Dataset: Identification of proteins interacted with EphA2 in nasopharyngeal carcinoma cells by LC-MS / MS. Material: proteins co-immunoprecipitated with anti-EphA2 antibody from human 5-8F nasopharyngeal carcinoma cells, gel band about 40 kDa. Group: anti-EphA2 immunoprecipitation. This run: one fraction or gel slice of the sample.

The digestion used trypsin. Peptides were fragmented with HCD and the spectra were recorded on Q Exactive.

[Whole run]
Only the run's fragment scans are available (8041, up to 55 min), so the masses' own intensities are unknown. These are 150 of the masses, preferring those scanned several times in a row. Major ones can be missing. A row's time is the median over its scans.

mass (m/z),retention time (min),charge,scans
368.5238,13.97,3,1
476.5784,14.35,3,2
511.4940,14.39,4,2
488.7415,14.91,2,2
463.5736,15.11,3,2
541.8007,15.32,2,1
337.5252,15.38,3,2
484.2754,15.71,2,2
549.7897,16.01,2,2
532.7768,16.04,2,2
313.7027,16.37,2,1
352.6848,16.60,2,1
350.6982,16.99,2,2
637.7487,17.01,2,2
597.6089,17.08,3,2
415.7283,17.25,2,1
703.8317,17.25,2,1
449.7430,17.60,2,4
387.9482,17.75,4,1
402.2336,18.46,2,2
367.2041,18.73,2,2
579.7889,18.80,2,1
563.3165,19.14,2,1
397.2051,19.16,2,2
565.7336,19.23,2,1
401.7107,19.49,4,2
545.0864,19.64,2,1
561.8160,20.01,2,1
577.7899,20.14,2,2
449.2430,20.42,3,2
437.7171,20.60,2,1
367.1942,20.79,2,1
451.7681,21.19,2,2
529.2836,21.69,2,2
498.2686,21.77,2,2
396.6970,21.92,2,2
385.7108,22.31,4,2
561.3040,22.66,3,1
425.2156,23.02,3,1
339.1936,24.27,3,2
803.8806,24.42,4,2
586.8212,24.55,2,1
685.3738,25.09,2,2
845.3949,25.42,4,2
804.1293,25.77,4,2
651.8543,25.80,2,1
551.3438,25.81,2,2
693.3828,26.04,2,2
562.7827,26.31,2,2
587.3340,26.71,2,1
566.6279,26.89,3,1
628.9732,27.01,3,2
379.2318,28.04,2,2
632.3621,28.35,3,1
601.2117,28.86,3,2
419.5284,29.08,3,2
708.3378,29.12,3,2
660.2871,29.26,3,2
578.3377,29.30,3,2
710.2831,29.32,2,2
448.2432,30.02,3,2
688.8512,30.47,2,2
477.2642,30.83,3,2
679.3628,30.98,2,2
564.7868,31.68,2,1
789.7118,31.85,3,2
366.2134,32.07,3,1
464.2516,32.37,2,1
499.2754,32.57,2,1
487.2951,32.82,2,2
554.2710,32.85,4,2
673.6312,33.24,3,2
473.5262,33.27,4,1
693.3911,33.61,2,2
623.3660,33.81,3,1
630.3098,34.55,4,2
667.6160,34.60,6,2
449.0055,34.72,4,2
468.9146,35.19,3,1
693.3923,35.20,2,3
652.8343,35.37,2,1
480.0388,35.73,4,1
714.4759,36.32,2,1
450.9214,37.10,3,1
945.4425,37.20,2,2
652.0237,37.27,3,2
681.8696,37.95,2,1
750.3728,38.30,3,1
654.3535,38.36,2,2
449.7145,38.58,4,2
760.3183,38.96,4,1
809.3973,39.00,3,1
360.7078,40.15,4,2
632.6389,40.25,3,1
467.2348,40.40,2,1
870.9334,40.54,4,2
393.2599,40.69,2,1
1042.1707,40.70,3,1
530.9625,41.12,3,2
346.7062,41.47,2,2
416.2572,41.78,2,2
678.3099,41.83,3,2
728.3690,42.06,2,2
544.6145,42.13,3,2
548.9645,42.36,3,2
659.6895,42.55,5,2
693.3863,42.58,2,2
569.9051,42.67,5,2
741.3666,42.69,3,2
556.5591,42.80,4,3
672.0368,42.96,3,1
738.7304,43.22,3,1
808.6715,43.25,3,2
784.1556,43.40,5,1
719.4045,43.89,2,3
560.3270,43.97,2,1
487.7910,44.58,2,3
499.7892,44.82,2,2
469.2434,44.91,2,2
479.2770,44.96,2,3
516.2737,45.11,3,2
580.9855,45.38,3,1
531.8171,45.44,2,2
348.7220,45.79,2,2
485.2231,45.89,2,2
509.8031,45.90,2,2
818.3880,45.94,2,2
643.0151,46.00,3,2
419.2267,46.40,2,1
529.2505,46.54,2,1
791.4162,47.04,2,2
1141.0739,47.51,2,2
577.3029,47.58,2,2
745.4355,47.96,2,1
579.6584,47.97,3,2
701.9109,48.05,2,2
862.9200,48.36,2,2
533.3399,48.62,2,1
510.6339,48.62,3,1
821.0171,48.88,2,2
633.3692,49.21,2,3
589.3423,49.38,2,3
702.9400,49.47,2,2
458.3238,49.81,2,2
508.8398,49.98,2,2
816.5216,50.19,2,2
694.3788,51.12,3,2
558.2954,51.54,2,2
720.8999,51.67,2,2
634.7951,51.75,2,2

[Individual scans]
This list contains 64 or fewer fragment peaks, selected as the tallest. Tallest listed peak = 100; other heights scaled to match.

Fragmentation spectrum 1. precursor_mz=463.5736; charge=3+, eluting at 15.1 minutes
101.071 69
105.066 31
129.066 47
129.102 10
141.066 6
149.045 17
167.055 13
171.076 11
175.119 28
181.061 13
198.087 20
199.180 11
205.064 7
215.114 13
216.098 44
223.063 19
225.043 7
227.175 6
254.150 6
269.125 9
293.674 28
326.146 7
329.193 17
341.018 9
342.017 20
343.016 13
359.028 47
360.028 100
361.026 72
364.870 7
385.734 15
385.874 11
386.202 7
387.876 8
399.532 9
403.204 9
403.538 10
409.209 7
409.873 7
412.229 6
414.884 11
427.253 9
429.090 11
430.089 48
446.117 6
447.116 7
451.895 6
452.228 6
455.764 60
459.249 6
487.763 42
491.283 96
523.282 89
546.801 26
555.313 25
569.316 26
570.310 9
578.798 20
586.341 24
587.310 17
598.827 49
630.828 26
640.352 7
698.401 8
Peptide: GASQAGM[+15.9949]LAPGTRR
P(correct): 99%
Close rivals: none close
From: Calponin-3 (CNN3, Q15417)
Fragment annotation: 101.071 (a2) | 129.066 (b2) | 175.119 (y1) | 198.087 (b3-H2O) | 216.098 (b3) | 293.674 (y5^2) | 326.146 (b4-H2O) | 329.193 (y6^2) | 385.734 (y7^2) | 412.229 (internal PGTR) | 427.253 (y8-CH4SO^2) | 455.764 (y9-CH4SO^2) | 459.249 (y8^2) | 487.763 (y9^2) | 491.283 (y10-CH4SO^2) | 523.282 (y10^2) | 555.313 (y11-CH4SO^2) | 569.316 (y5-NH3) | 578.798 (y11-NH3^2) | 586.341 (y5) | 587.310 (y11^2) | 598.827 (y12-CH4SO^2) | 630.828 (y12^2) | 640.352 (y6-NH3)

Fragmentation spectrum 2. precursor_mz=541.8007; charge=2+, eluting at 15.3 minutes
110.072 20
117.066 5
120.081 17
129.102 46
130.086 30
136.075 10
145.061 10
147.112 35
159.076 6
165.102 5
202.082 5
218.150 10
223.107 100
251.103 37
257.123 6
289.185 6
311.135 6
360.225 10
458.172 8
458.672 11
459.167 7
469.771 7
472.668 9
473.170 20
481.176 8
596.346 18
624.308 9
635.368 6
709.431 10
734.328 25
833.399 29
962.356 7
Peptide: SGGTALHVAAAK
P(correct): 99%
Close rivals: none close
From: Protein phosphatase 1 regulatory subunit 12A (PPP1R12A, O14974)
Fragment annotation: 110.072 (Imm-H) | 117.066 (a2) | 129.102 (y1-H2O) | 130.086 (y1-NH3) | 145.061 (b2) | 147.112 (y1) | 202.082 (b3) | 218.150 (y2) | 289.185 (y3) | 360.225 (y4) | 469.771 (y10^2) | 596.346 (y6) | 624.308 (b7) | 709.431 (y7)

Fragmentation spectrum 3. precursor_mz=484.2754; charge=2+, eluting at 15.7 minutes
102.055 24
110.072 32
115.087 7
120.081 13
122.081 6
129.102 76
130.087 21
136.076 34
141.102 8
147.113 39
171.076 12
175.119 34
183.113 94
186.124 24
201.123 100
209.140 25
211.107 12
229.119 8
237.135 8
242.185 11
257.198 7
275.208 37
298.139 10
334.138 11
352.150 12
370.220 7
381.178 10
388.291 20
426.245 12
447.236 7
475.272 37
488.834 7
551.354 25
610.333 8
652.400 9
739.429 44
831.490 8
Peptide: EVSTYIKK
P(correct): 99%
Close rivals: none close
From: Elongation factor 1-alpha 1 (EEF1A1, P68104) (or a close relative)
Fragment annotation: 102.055 (a1) | 129.102 (y1-H2O) | 130.087 (y1-NH3) | 136.076 (Imm-Y) | 147.113 (y1) | 201.123 (a2) | 211.107 (b2-H2O) | 229.119 (b2) | 242.185 (internal IK) | 257.198 (y2-H2O) | 275.208 (y2) | 298.139 (b3-H2O) | 334.138 (internal STY-H2O) | 352.150 (internal STY) | 370.220 (y6^2) | 388.291 (y3) | 475.272 (prec-H2O^2) | 551.354 (y4) | 652.400 (y5) | 739.429 (y6)

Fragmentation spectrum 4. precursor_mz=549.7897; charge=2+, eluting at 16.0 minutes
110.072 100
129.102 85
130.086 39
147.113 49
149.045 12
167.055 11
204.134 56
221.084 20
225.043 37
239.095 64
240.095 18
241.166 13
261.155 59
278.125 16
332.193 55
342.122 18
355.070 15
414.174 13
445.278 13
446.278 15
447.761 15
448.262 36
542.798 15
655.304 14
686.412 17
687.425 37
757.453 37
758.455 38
Peptide: M[+15.9949]GHAGAIIAGGK
P(correct): 99%
Close rivals: none close
From: Succinate--CoA ligase [ADP/GDP-forming] subunit alpha, mitochondrial (SUCLG1, P53597)
Fragment annotation: 110.072 (Imm-H) | 129.102 (y1-H2O) | 130.086 (y1-NH3) | 147.113 (y1) | 204.134 (y2) | 261.155 (y3) | 278.125 (b3-CH4SO) | 332.193 (y4) | 342.122 (b3) | 445.278 (y5) | 447.761 (y10^2) | 686.412 (y8) | 757.453 (y9)

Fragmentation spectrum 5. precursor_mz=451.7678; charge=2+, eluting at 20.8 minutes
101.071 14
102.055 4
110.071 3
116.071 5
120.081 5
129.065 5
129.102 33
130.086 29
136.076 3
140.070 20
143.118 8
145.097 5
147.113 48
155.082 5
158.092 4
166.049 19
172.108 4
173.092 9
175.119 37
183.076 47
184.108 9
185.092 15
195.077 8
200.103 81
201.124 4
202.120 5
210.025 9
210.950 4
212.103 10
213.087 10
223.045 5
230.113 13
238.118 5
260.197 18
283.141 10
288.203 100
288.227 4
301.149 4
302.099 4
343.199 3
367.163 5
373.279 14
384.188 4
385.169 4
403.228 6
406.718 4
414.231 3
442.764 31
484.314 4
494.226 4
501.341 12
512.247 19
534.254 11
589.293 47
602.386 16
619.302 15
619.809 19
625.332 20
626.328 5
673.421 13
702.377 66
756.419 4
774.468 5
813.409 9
Peptide: QTATQLLK
P(correct): 99%
Close rivals: none close
From: Large ribosomal subunit protein eL8 (RPL7A, P62424)
Fragment annotation: 101.071 (a1) | 129.102 (y1-H2O) | 130.086 (y1-NH3) | 147.113 (y1) | 202.120 (a2) | 212.103 (b2-H2O) | 213.087 (b2-NH3) | 230.113 (b2) | 260.197 (y2) | 283.141 (b3-H2O) | 301.149 (b3) | 343.199 (internal TQL) | 373.279 (y3) | 384.188 (b4-H2O) | 385.169 (b4-NH3) | 414.231 (internal ATQL) | 442.764 (prec-H2O^2) | 484.314 (y4-NH3) | 501.341 (y4) | 512.247 (b5-H2O) | 602.386 (y5) | 625.332 (b6-H2O) | 673.421 (y6) | 756.419 (b7) | 774.468 (y7)

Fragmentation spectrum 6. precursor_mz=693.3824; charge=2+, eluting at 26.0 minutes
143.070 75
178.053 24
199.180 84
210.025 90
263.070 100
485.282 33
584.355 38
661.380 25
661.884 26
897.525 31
Peptide: DM[+15.9949]LLANKVPAAAR
P(correct): 90%
Close rivals: none close
From: Large ribosomal subunit protein uL10 (RPLP0, P05388) (or a close relative)
Fragment annotation: 263.070 (b2) | 485.282 (y5) | 584.355 (y6) | 661.380 (prec-CH4SO^2) | 661.884 (prec-CH4SO^2+i) | 897.525 (y9)

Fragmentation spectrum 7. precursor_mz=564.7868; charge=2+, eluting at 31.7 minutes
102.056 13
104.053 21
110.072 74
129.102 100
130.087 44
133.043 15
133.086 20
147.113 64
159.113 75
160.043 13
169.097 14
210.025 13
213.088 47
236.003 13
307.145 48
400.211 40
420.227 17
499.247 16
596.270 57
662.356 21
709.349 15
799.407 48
Peptide: [+42.0106]-STVHEILC[+57.0215]K
P(correct): 99%
Close rivals: none close
From: Annexin A2 (ANXA2, P07355) (or a close relative)
Fragment annotation: 102.056 (a1) | 110.072 (Imm-H) | 129.102 (y1-H2O) | 130.087 (y1-NH3) | 133.043 (Imm-C(cam)) | 147.113 (y1) | 213.088 (b2-H2O) | 307.145 (y2) | 400.211 (y6^2) | 420.227 (y3) | 596.270 (b5) | 662.356 (y5) | 709.349 (b6) | 799.407 (y6)

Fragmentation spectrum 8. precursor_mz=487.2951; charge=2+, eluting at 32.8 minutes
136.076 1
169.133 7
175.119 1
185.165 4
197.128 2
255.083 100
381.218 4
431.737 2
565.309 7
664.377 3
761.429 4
Peptide: LVPVGYGIR
P(correct): 99%
Close rivals: none close
From: Elongation factor 1-delta (EEF1D, P29692)
Fragment annotation: 136.076 (Imm-Y) | 175.119 (y1) | 185.165 (a2) | 381.218 (y7^2) | 565.309 (y5) | 664.377 (y6) | 761.429 (y7)

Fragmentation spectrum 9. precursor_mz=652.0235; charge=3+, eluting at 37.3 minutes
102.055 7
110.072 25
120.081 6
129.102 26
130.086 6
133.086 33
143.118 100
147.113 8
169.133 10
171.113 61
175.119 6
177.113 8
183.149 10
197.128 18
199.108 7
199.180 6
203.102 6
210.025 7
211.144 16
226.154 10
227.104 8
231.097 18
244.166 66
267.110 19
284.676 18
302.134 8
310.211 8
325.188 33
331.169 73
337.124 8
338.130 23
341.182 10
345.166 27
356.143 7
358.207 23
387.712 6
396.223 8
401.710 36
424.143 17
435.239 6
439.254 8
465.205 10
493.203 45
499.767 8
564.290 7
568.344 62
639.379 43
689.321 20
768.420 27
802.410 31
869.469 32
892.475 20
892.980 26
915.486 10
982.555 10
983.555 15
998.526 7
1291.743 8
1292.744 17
Peptide: VAPEEHPVLLTEAPLNPK
P(correct): 70%
Close rivals: VAPDEHPILLTEAPLNPK (30%)
The evidence is split between these peptides.
From: Actin, cytoplasmic 2 (ACTG1, P63261) (or a close relative), if the peptide is right
Fragment annotation under the best match: 102.055 (Imm-E) | 110.072 (Imm-H) | 129.102 (y1-H2O) | 130.086 (y1-NH3) | 143.118 (a2) | 147.113 (y1) | 169.133 (internal PV-CO) | 171.113 (b2) | 183.149 (internal PL-CO) | 197.128 (internal PV) | 199.108 (internal PE-CO) | 203.102 (internal TE-CO) | 211.144 (internal PL) | 226.154 (y2-H2O) | 227.104 (internal PE) | 231.097 (internal TE) | 244.166 (y2) | 267.110 (internal EH) | 284.676 (y5^2) | 302.134 (internal TEA) | 310.211 (internal PVL) | 325.188 (internal PLN) | 341.182 (y3-NH3) | 356.143 (internal PEE) | 358.207 (y3) | 396.223 (internal APLN) | 435.239 (y8^2) | 493.203 (internal PEEH) | 568.344 (y5) | 639.379 (y6) | 689.321 (internal PEEHPV) | 768.420 (y7) | 869.469 (y8) | 892.475 (y16^2) | 892.980 (y16^2+i) | 982.555 (y9) | 1291.743 (y12)

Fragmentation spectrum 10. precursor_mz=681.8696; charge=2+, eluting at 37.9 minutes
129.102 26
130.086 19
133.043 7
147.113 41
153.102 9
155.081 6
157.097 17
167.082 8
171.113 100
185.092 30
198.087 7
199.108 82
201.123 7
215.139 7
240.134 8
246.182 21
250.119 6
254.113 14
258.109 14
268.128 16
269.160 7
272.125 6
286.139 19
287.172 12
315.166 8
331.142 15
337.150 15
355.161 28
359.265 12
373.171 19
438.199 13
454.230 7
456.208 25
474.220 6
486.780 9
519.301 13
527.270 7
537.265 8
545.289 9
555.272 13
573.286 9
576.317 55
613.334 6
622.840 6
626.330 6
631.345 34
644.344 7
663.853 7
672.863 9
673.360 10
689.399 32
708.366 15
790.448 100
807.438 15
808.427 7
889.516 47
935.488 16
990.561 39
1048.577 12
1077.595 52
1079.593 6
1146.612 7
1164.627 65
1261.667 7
Peptide: TPSSTVTLGC[+57.0215]LVK
P(correct): 99%
Close rivals: none close
Fragment annotation: 129.102 (y1-H2O) | 130.086 (y1-NH3) | 133.043 (Imm-C(cam)) | 147.113 (y1) | 157.097 (internal PS-CO) | 167.082 (internal PS-H2O) | 171.113 (a2) | 185.092 (internal PS) | 199.108 (b2) | 201.123 (internal TV) | 215.139 (internal TL) | 246.182 (y2) | 254.113 (internal PSS-H2O) | 268.128 (b3-H2O) | 272.125 (internal PSS) | 286.139 (b3) | 331.142 (internal LGC[+57.0215]) | 355.161 (b4-H2O) | 359.265 (y3) | 373.171 (b4) | 456.208 (b5-H2O) | 474.220 (b5) | 486.780 (y9-H2O^2) | 545.289 (a6) | 555.272 (b6-H2O) | 573.286 (b6) | 576.317 (y5) | 631.345 (y12^2) | 672.863 (prec-H2O^2) | 673.360 (prec-NH3^2) | 689.399 (y6) | 790.448 (y7) | 889.516 (y8) | 990.561 (y9) | 1077.595 (y10) | 1146.612 (y11-H2O) | 1164.627 (y11)

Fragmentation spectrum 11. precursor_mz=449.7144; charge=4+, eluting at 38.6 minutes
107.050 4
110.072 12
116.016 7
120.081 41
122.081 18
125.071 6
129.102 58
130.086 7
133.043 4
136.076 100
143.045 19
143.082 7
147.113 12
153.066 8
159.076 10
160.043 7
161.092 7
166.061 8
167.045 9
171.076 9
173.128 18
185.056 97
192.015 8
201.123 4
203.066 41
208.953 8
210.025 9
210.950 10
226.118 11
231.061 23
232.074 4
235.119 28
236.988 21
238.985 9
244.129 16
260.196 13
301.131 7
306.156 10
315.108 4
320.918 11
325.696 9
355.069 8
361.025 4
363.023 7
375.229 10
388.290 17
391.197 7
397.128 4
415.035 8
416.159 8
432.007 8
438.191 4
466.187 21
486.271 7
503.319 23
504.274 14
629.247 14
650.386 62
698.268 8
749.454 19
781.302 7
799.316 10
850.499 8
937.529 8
Peptide: DDPHAC[+57.0215]YSTVFDKLK
P(correct): 99%
Close rivals: none close
From: Albumin (ALB, P02769, Bos taurus), a common contaminant
Fragment annotation: 110.072 (Imm-H) | 120.081 (Imm-F) | 129.102 (y1-H2O) | 130.086 (y1-NH3) | 133.043 (Imm-C(cam)) | 136.076 (Imm-Y) | 147.113 (y1) | 173.128 (internal TV-CO) | 201.123 (internal TV) | 203.066 (a2) | 231.061 (b2) | 232.074 (internal AC[+57.0215]) | 235.119 (internal PH) | 244.129 (internal DK) | 260.196 (y2) | 306.156 (internal PHA) | 325.696 (y5^2) | 375.229 (y6^2) | 388.290 (y3) | 391.197 (internal FDK) | 466.187 (internal PHAC[+57.0215]) | 503.319 (y4) | 629.247 (internal PHAC[+57.0215]Y) | 650.386 (y5) | 749.454 (y6) | 850.499 (y7) | 937.529 (y8)

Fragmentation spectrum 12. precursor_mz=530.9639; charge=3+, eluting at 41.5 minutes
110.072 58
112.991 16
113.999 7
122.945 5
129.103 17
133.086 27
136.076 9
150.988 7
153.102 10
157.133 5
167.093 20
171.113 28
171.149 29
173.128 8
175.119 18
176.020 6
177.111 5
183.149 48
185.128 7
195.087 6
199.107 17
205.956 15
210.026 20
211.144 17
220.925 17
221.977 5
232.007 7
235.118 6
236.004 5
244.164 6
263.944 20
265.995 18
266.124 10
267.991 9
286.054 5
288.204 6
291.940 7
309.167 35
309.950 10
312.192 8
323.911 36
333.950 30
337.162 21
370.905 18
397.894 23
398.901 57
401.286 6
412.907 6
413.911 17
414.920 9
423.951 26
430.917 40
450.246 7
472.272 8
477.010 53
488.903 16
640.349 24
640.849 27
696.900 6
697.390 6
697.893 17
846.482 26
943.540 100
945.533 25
Peptide: TPIAAGHPSMNLLLR
P(correct): 99%
Close rivals: none close
From: Isocitrate dehydrogenase [NAD] subunit alpha, mitochondrial (IDH3A, P50213)
Fragment annotation: 110.072 (Imm-H) | 171.113 (a2) | 175.119 (y1) | 199.107 (b2) | 266.124 (internal AGH) | 288.204 (y2) | 312.192 (b3) | 337.162 (internal AAGH) | 401.286 (y3) | 472.272 (y8^2) | 640.349 (y12^2) | 640.849 (y12^2+i) | 696.900 (y13^2) | 846.482 (y7) | 943.540 (y8)

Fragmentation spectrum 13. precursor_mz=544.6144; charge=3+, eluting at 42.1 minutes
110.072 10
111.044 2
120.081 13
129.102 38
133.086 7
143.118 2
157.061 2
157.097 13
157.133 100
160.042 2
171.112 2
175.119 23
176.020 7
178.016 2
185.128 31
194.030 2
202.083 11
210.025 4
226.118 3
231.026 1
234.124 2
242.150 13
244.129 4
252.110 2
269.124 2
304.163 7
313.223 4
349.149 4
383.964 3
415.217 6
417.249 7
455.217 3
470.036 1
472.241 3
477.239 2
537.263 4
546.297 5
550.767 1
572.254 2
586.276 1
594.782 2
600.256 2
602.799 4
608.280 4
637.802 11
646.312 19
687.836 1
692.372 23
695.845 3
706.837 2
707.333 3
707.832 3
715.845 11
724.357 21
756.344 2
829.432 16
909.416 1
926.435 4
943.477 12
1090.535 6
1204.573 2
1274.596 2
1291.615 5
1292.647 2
Peptide: ALGVSNFNHFQIER
P(correct): 99%
Close rivals: none close
From: Aldo-keto reductase family 1 member B15 (AKR1B15, C9JRZ8)
Fragment annotation: 110.072 (Imm-H) | 120.081 (Imm-F) | 129.102 (internal GV-CO) | 143.118 (internal LG-CO) | 157.097 (internal GV) | 157.133 (a2) | 171.112 (internal LG) | 175.119 (y1) | 185.128 (b2) | 202.083 (internal SN) | 226.118 (internal GVS-H2O) | 242.150 (b3) | 244.129 (internal GVS) | 252.110 (internal NH) | 304.163 (y2) | 349.149 (internal SNF) | 415.217 (y6^2) | 417.249 (y3) | 472.241 (y7^2) | 537.263 (y8-NH3^2) | 602.799 (y9^2) | 637.802 (y10-NH3^2) | 646.312 (y10^2) | 692.372 (y5) | 695.845 (y11^2) | 715.845 (y12-NH3^2) | 724.357 (y12^2) | 829.432 (y6) | 943.477 (y7) | 1090.535 (y8) | 1204.573 (y9) | 1274.596 (y10-NH3) | 1291.615 (y10)

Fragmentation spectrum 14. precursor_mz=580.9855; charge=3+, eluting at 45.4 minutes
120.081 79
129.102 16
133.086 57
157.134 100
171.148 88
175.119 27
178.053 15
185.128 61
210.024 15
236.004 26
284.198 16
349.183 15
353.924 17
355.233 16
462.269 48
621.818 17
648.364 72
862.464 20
Peptide: AIVAIENPADVSVISSR
P(correct): 99%
Close rivals: none close
From: Small ribosomal subunit protein uS2 (RPSA, P08865) (or a close relative)
Fragment annotation: 157.134 (a2) | 175.119 (y1) | 185.128 (b2) | 284.198 (b3) | 349.183 (y3) | 355.233 (b4) | 462.269 (y4) | 648.364 (y6) | 862.464 (y8)

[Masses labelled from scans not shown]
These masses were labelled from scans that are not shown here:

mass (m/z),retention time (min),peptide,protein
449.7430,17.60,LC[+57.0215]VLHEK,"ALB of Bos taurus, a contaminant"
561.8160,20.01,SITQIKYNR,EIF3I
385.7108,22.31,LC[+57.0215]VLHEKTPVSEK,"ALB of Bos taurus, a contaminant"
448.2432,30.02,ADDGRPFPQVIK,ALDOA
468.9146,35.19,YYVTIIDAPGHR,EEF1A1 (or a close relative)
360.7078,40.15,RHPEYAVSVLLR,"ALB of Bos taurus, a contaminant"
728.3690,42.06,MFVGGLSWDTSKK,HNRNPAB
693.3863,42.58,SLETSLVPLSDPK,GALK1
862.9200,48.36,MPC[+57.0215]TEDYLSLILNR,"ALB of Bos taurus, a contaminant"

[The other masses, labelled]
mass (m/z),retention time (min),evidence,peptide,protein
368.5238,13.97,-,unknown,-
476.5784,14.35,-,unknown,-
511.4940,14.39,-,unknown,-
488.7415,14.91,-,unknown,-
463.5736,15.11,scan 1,GASQAGM[+15.9949]LAPGTRR,CNN3
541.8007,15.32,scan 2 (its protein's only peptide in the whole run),SGGTALHVAAAK,PPP1R12A (rests on one peptide)
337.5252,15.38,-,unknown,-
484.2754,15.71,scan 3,EVSTYIKK,EEF1A1 (or a close relative)
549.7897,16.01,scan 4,M[+15.9949]GHAGAIIAGGK,SUCLG1
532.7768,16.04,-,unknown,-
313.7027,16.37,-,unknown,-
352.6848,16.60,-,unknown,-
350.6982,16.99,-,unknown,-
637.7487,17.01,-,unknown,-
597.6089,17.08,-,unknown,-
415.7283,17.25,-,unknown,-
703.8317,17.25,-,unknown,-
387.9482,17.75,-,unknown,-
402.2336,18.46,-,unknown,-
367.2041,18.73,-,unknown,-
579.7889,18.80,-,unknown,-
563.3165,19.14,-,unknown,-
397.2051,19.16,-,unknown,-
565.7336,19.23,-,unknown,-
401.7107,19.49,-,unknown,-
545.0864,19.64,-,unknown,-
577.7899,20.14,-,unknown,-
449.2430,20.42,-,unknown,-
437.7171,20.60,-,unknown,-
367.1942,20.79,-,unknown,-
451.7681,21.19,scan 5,QTATQLLK,RPL7A
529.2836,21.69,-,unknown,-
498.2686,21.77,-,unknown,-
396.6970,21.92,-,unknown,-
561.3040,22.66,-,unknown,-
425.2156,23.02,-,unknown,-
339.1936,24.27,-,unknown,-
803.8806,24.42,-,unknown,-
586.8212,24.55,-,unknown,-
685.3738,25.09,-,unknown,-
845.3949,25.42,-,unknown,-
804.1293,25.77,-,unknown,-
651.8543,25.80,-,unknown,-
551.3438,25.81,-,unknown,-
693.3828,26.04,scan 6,DM[+15.9949]LLANKVPAAAR,RPLP0 (or a close relative)
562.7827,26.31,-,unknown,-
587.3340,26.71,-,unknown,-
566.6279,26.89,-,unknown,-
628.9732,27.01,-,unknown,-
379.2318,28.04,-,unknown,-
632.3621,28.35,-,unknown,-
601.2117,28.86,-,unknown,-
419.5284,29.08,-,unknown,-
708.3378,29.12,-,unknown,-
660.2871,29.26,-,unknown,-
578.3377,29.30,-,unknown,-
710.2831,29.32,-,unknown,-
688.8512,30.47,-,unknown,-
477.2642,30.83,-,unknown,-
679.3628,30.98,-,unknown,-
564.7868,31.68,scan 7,[+42.0106]-STVHEILC[+57.0215]K,ANXA2 (or a close relative)
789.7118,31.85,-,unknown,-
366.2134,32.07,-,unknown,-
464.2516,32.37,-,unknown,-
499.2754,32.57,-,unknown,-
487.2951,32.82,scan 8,LVPVGYGIR,EEF1D
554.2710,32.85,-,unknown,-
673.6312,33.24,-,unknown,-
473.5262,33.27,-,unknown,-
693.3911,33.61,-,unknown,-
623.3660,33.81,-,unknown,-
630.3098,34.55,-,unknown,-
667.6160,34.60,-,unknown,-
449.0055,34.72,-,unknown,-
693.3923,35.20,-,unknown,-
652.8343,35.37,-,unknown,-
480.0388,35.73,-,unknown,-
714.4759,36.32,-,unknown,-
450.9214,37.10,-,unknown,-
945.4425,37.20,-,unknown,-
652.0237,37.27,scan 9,VAPEEHPVLLTEAPLNPK (uncertain),"ACTG1 (or a close relative), if the peptide is right"
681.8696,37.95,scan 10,TPSSTVTLGC[+57.0215]LVK,-
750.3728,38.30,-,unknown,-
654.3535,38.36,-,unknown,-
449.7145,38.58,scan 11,DDPHAC[+57.0215]YSTVFDKLK,"ALB of Bos taurus, a contaminant"
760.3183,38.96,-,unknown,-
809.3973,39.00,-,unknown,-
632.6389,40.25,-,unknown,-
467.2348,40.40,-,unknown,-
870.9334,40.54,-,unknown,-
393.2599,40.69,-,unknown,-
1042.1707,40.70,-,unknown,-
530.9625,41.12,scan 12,TPIAAGHPSMNLLLR,IDH3A
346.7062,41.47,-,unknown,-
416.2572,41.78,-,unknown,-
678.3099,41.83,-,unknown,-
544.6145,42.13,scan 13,ALGVSNFNHFQIER,AKR1B15
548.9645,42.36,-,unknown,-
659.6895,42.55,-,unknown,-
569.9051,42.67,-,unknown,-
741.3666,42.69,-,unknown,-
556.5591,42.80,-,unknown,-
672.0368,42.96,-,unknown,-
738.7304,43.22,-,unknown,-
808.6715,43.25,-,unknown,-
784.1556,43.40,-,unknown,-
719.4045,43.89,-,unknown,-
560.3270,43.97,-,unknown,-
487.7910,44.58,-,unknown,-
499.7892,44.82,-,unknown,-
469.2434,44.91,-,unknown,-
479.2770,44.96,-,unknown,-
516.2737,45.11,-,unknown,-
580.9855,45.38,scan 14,AIVAIENPADVSVISSR,RPSA (or a close relative)
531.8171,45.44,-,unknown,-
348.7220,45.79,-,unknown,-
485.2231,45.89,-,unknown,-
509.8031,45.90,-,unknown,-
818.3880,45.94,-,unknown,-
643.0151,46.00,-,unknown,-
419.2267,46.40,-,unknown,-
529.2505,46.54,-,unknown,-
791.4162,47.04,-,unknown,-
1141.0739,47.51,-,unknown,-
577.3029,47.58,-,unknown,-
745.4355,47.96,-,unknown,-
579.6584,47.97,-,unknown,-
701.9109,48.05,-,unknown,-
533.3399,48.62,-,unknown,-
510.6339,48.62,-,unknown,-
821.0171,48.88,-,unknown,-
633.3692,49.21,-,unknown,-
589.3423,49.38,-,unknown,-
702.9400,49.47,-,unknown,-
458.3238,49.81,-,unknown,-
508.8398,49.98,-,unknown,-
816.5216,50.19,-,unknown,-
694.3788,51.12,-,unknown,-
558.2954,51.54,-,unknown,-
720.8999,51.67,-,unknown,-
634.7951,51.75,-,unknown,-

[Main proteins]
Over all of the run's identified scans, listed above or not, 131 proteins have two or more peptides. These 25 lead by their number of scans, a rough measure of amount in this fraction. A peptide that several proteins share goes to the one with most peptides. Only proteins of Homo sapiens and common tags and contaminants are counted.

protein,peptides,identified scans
"Albumin (ALB, P02769, Bos taurus), a common contaminant",69,129
"Keratin, type II cytoskeletal 1 (KRT1, P04264), a common contaminant",29,40
"Keratin, type I cytoskeletal 10 (KRT10, P13645), a common contaminant",28,39
"Keratin, type I cytoskeletal 9 (KRT9, P35527), a common contaminant",18,28
"Fructose-bisphosphate aldolase A (ALDOA, P04075)",19,25
"Keratin, type II cytoskeletal 2 epidermal (KRT2, P35908), a common contaminant",22,24
"Heterogeneous nuclear ribonucleoprotein A3 (HNRNPA3, P51991)",12,23
"Eukaryotic translation initiation factor 3 subunit I (EIF3I, Q13347)",14,22
"Serine/threonine-protein phosphatase PP1-alpha catalytic subunit (PPP1CA, P62136)",12,18
"Nucleophosmin (NPM1, P06748)",13,17
"Serine-threonine kinase receptor-associated protein (STRAP, Q9Y3F4)",12,16
"Trypsin (P00761, Sus scrofa), a common contaminant",4,16
"Glyceraldehyde-3-phosphate dehydrogenase (GAPDH, P04406)",7,14
"Actin, cytoplasmic 2 (ACTG1, P63261) (or a close relative)",11,13
"Large ribosomal subunit protein uL10 (RPLP0, P05388)",9,13
"Keratin, type II cytoskeletal 5 (KRT5, P13647), a common contaminant",10,11
"Eukaryotic translation initiation factor 2 subunit 1 (EIF2S1, P05198)",9,11
"Poly(rC)-binding protein 1 (PCBP1, Q15365)",7,11
"Aldo-keto reductase family 1 member A1 (AKR1A1, P14550)",10,10
"Transaldolase (TALDO1, P37837)",9,10
"Heterogeneous nuclear ribonucleoprotein A/B (HNRNPAB, Q99729)",7,10
"rRNA 2'-O-methyltransferase fibrillarin (FBL, P22087)",8,9
"Elongation factor 1-alpha 1 (EEF1A1, P68104) (or a close relative)",7,9
"Histone H1.4 (H1-4, P10412) (or a close relative)",6,9
"Keratin, type I cytoskeletal 16 (KRT16, P08779), a common contaminant",8,8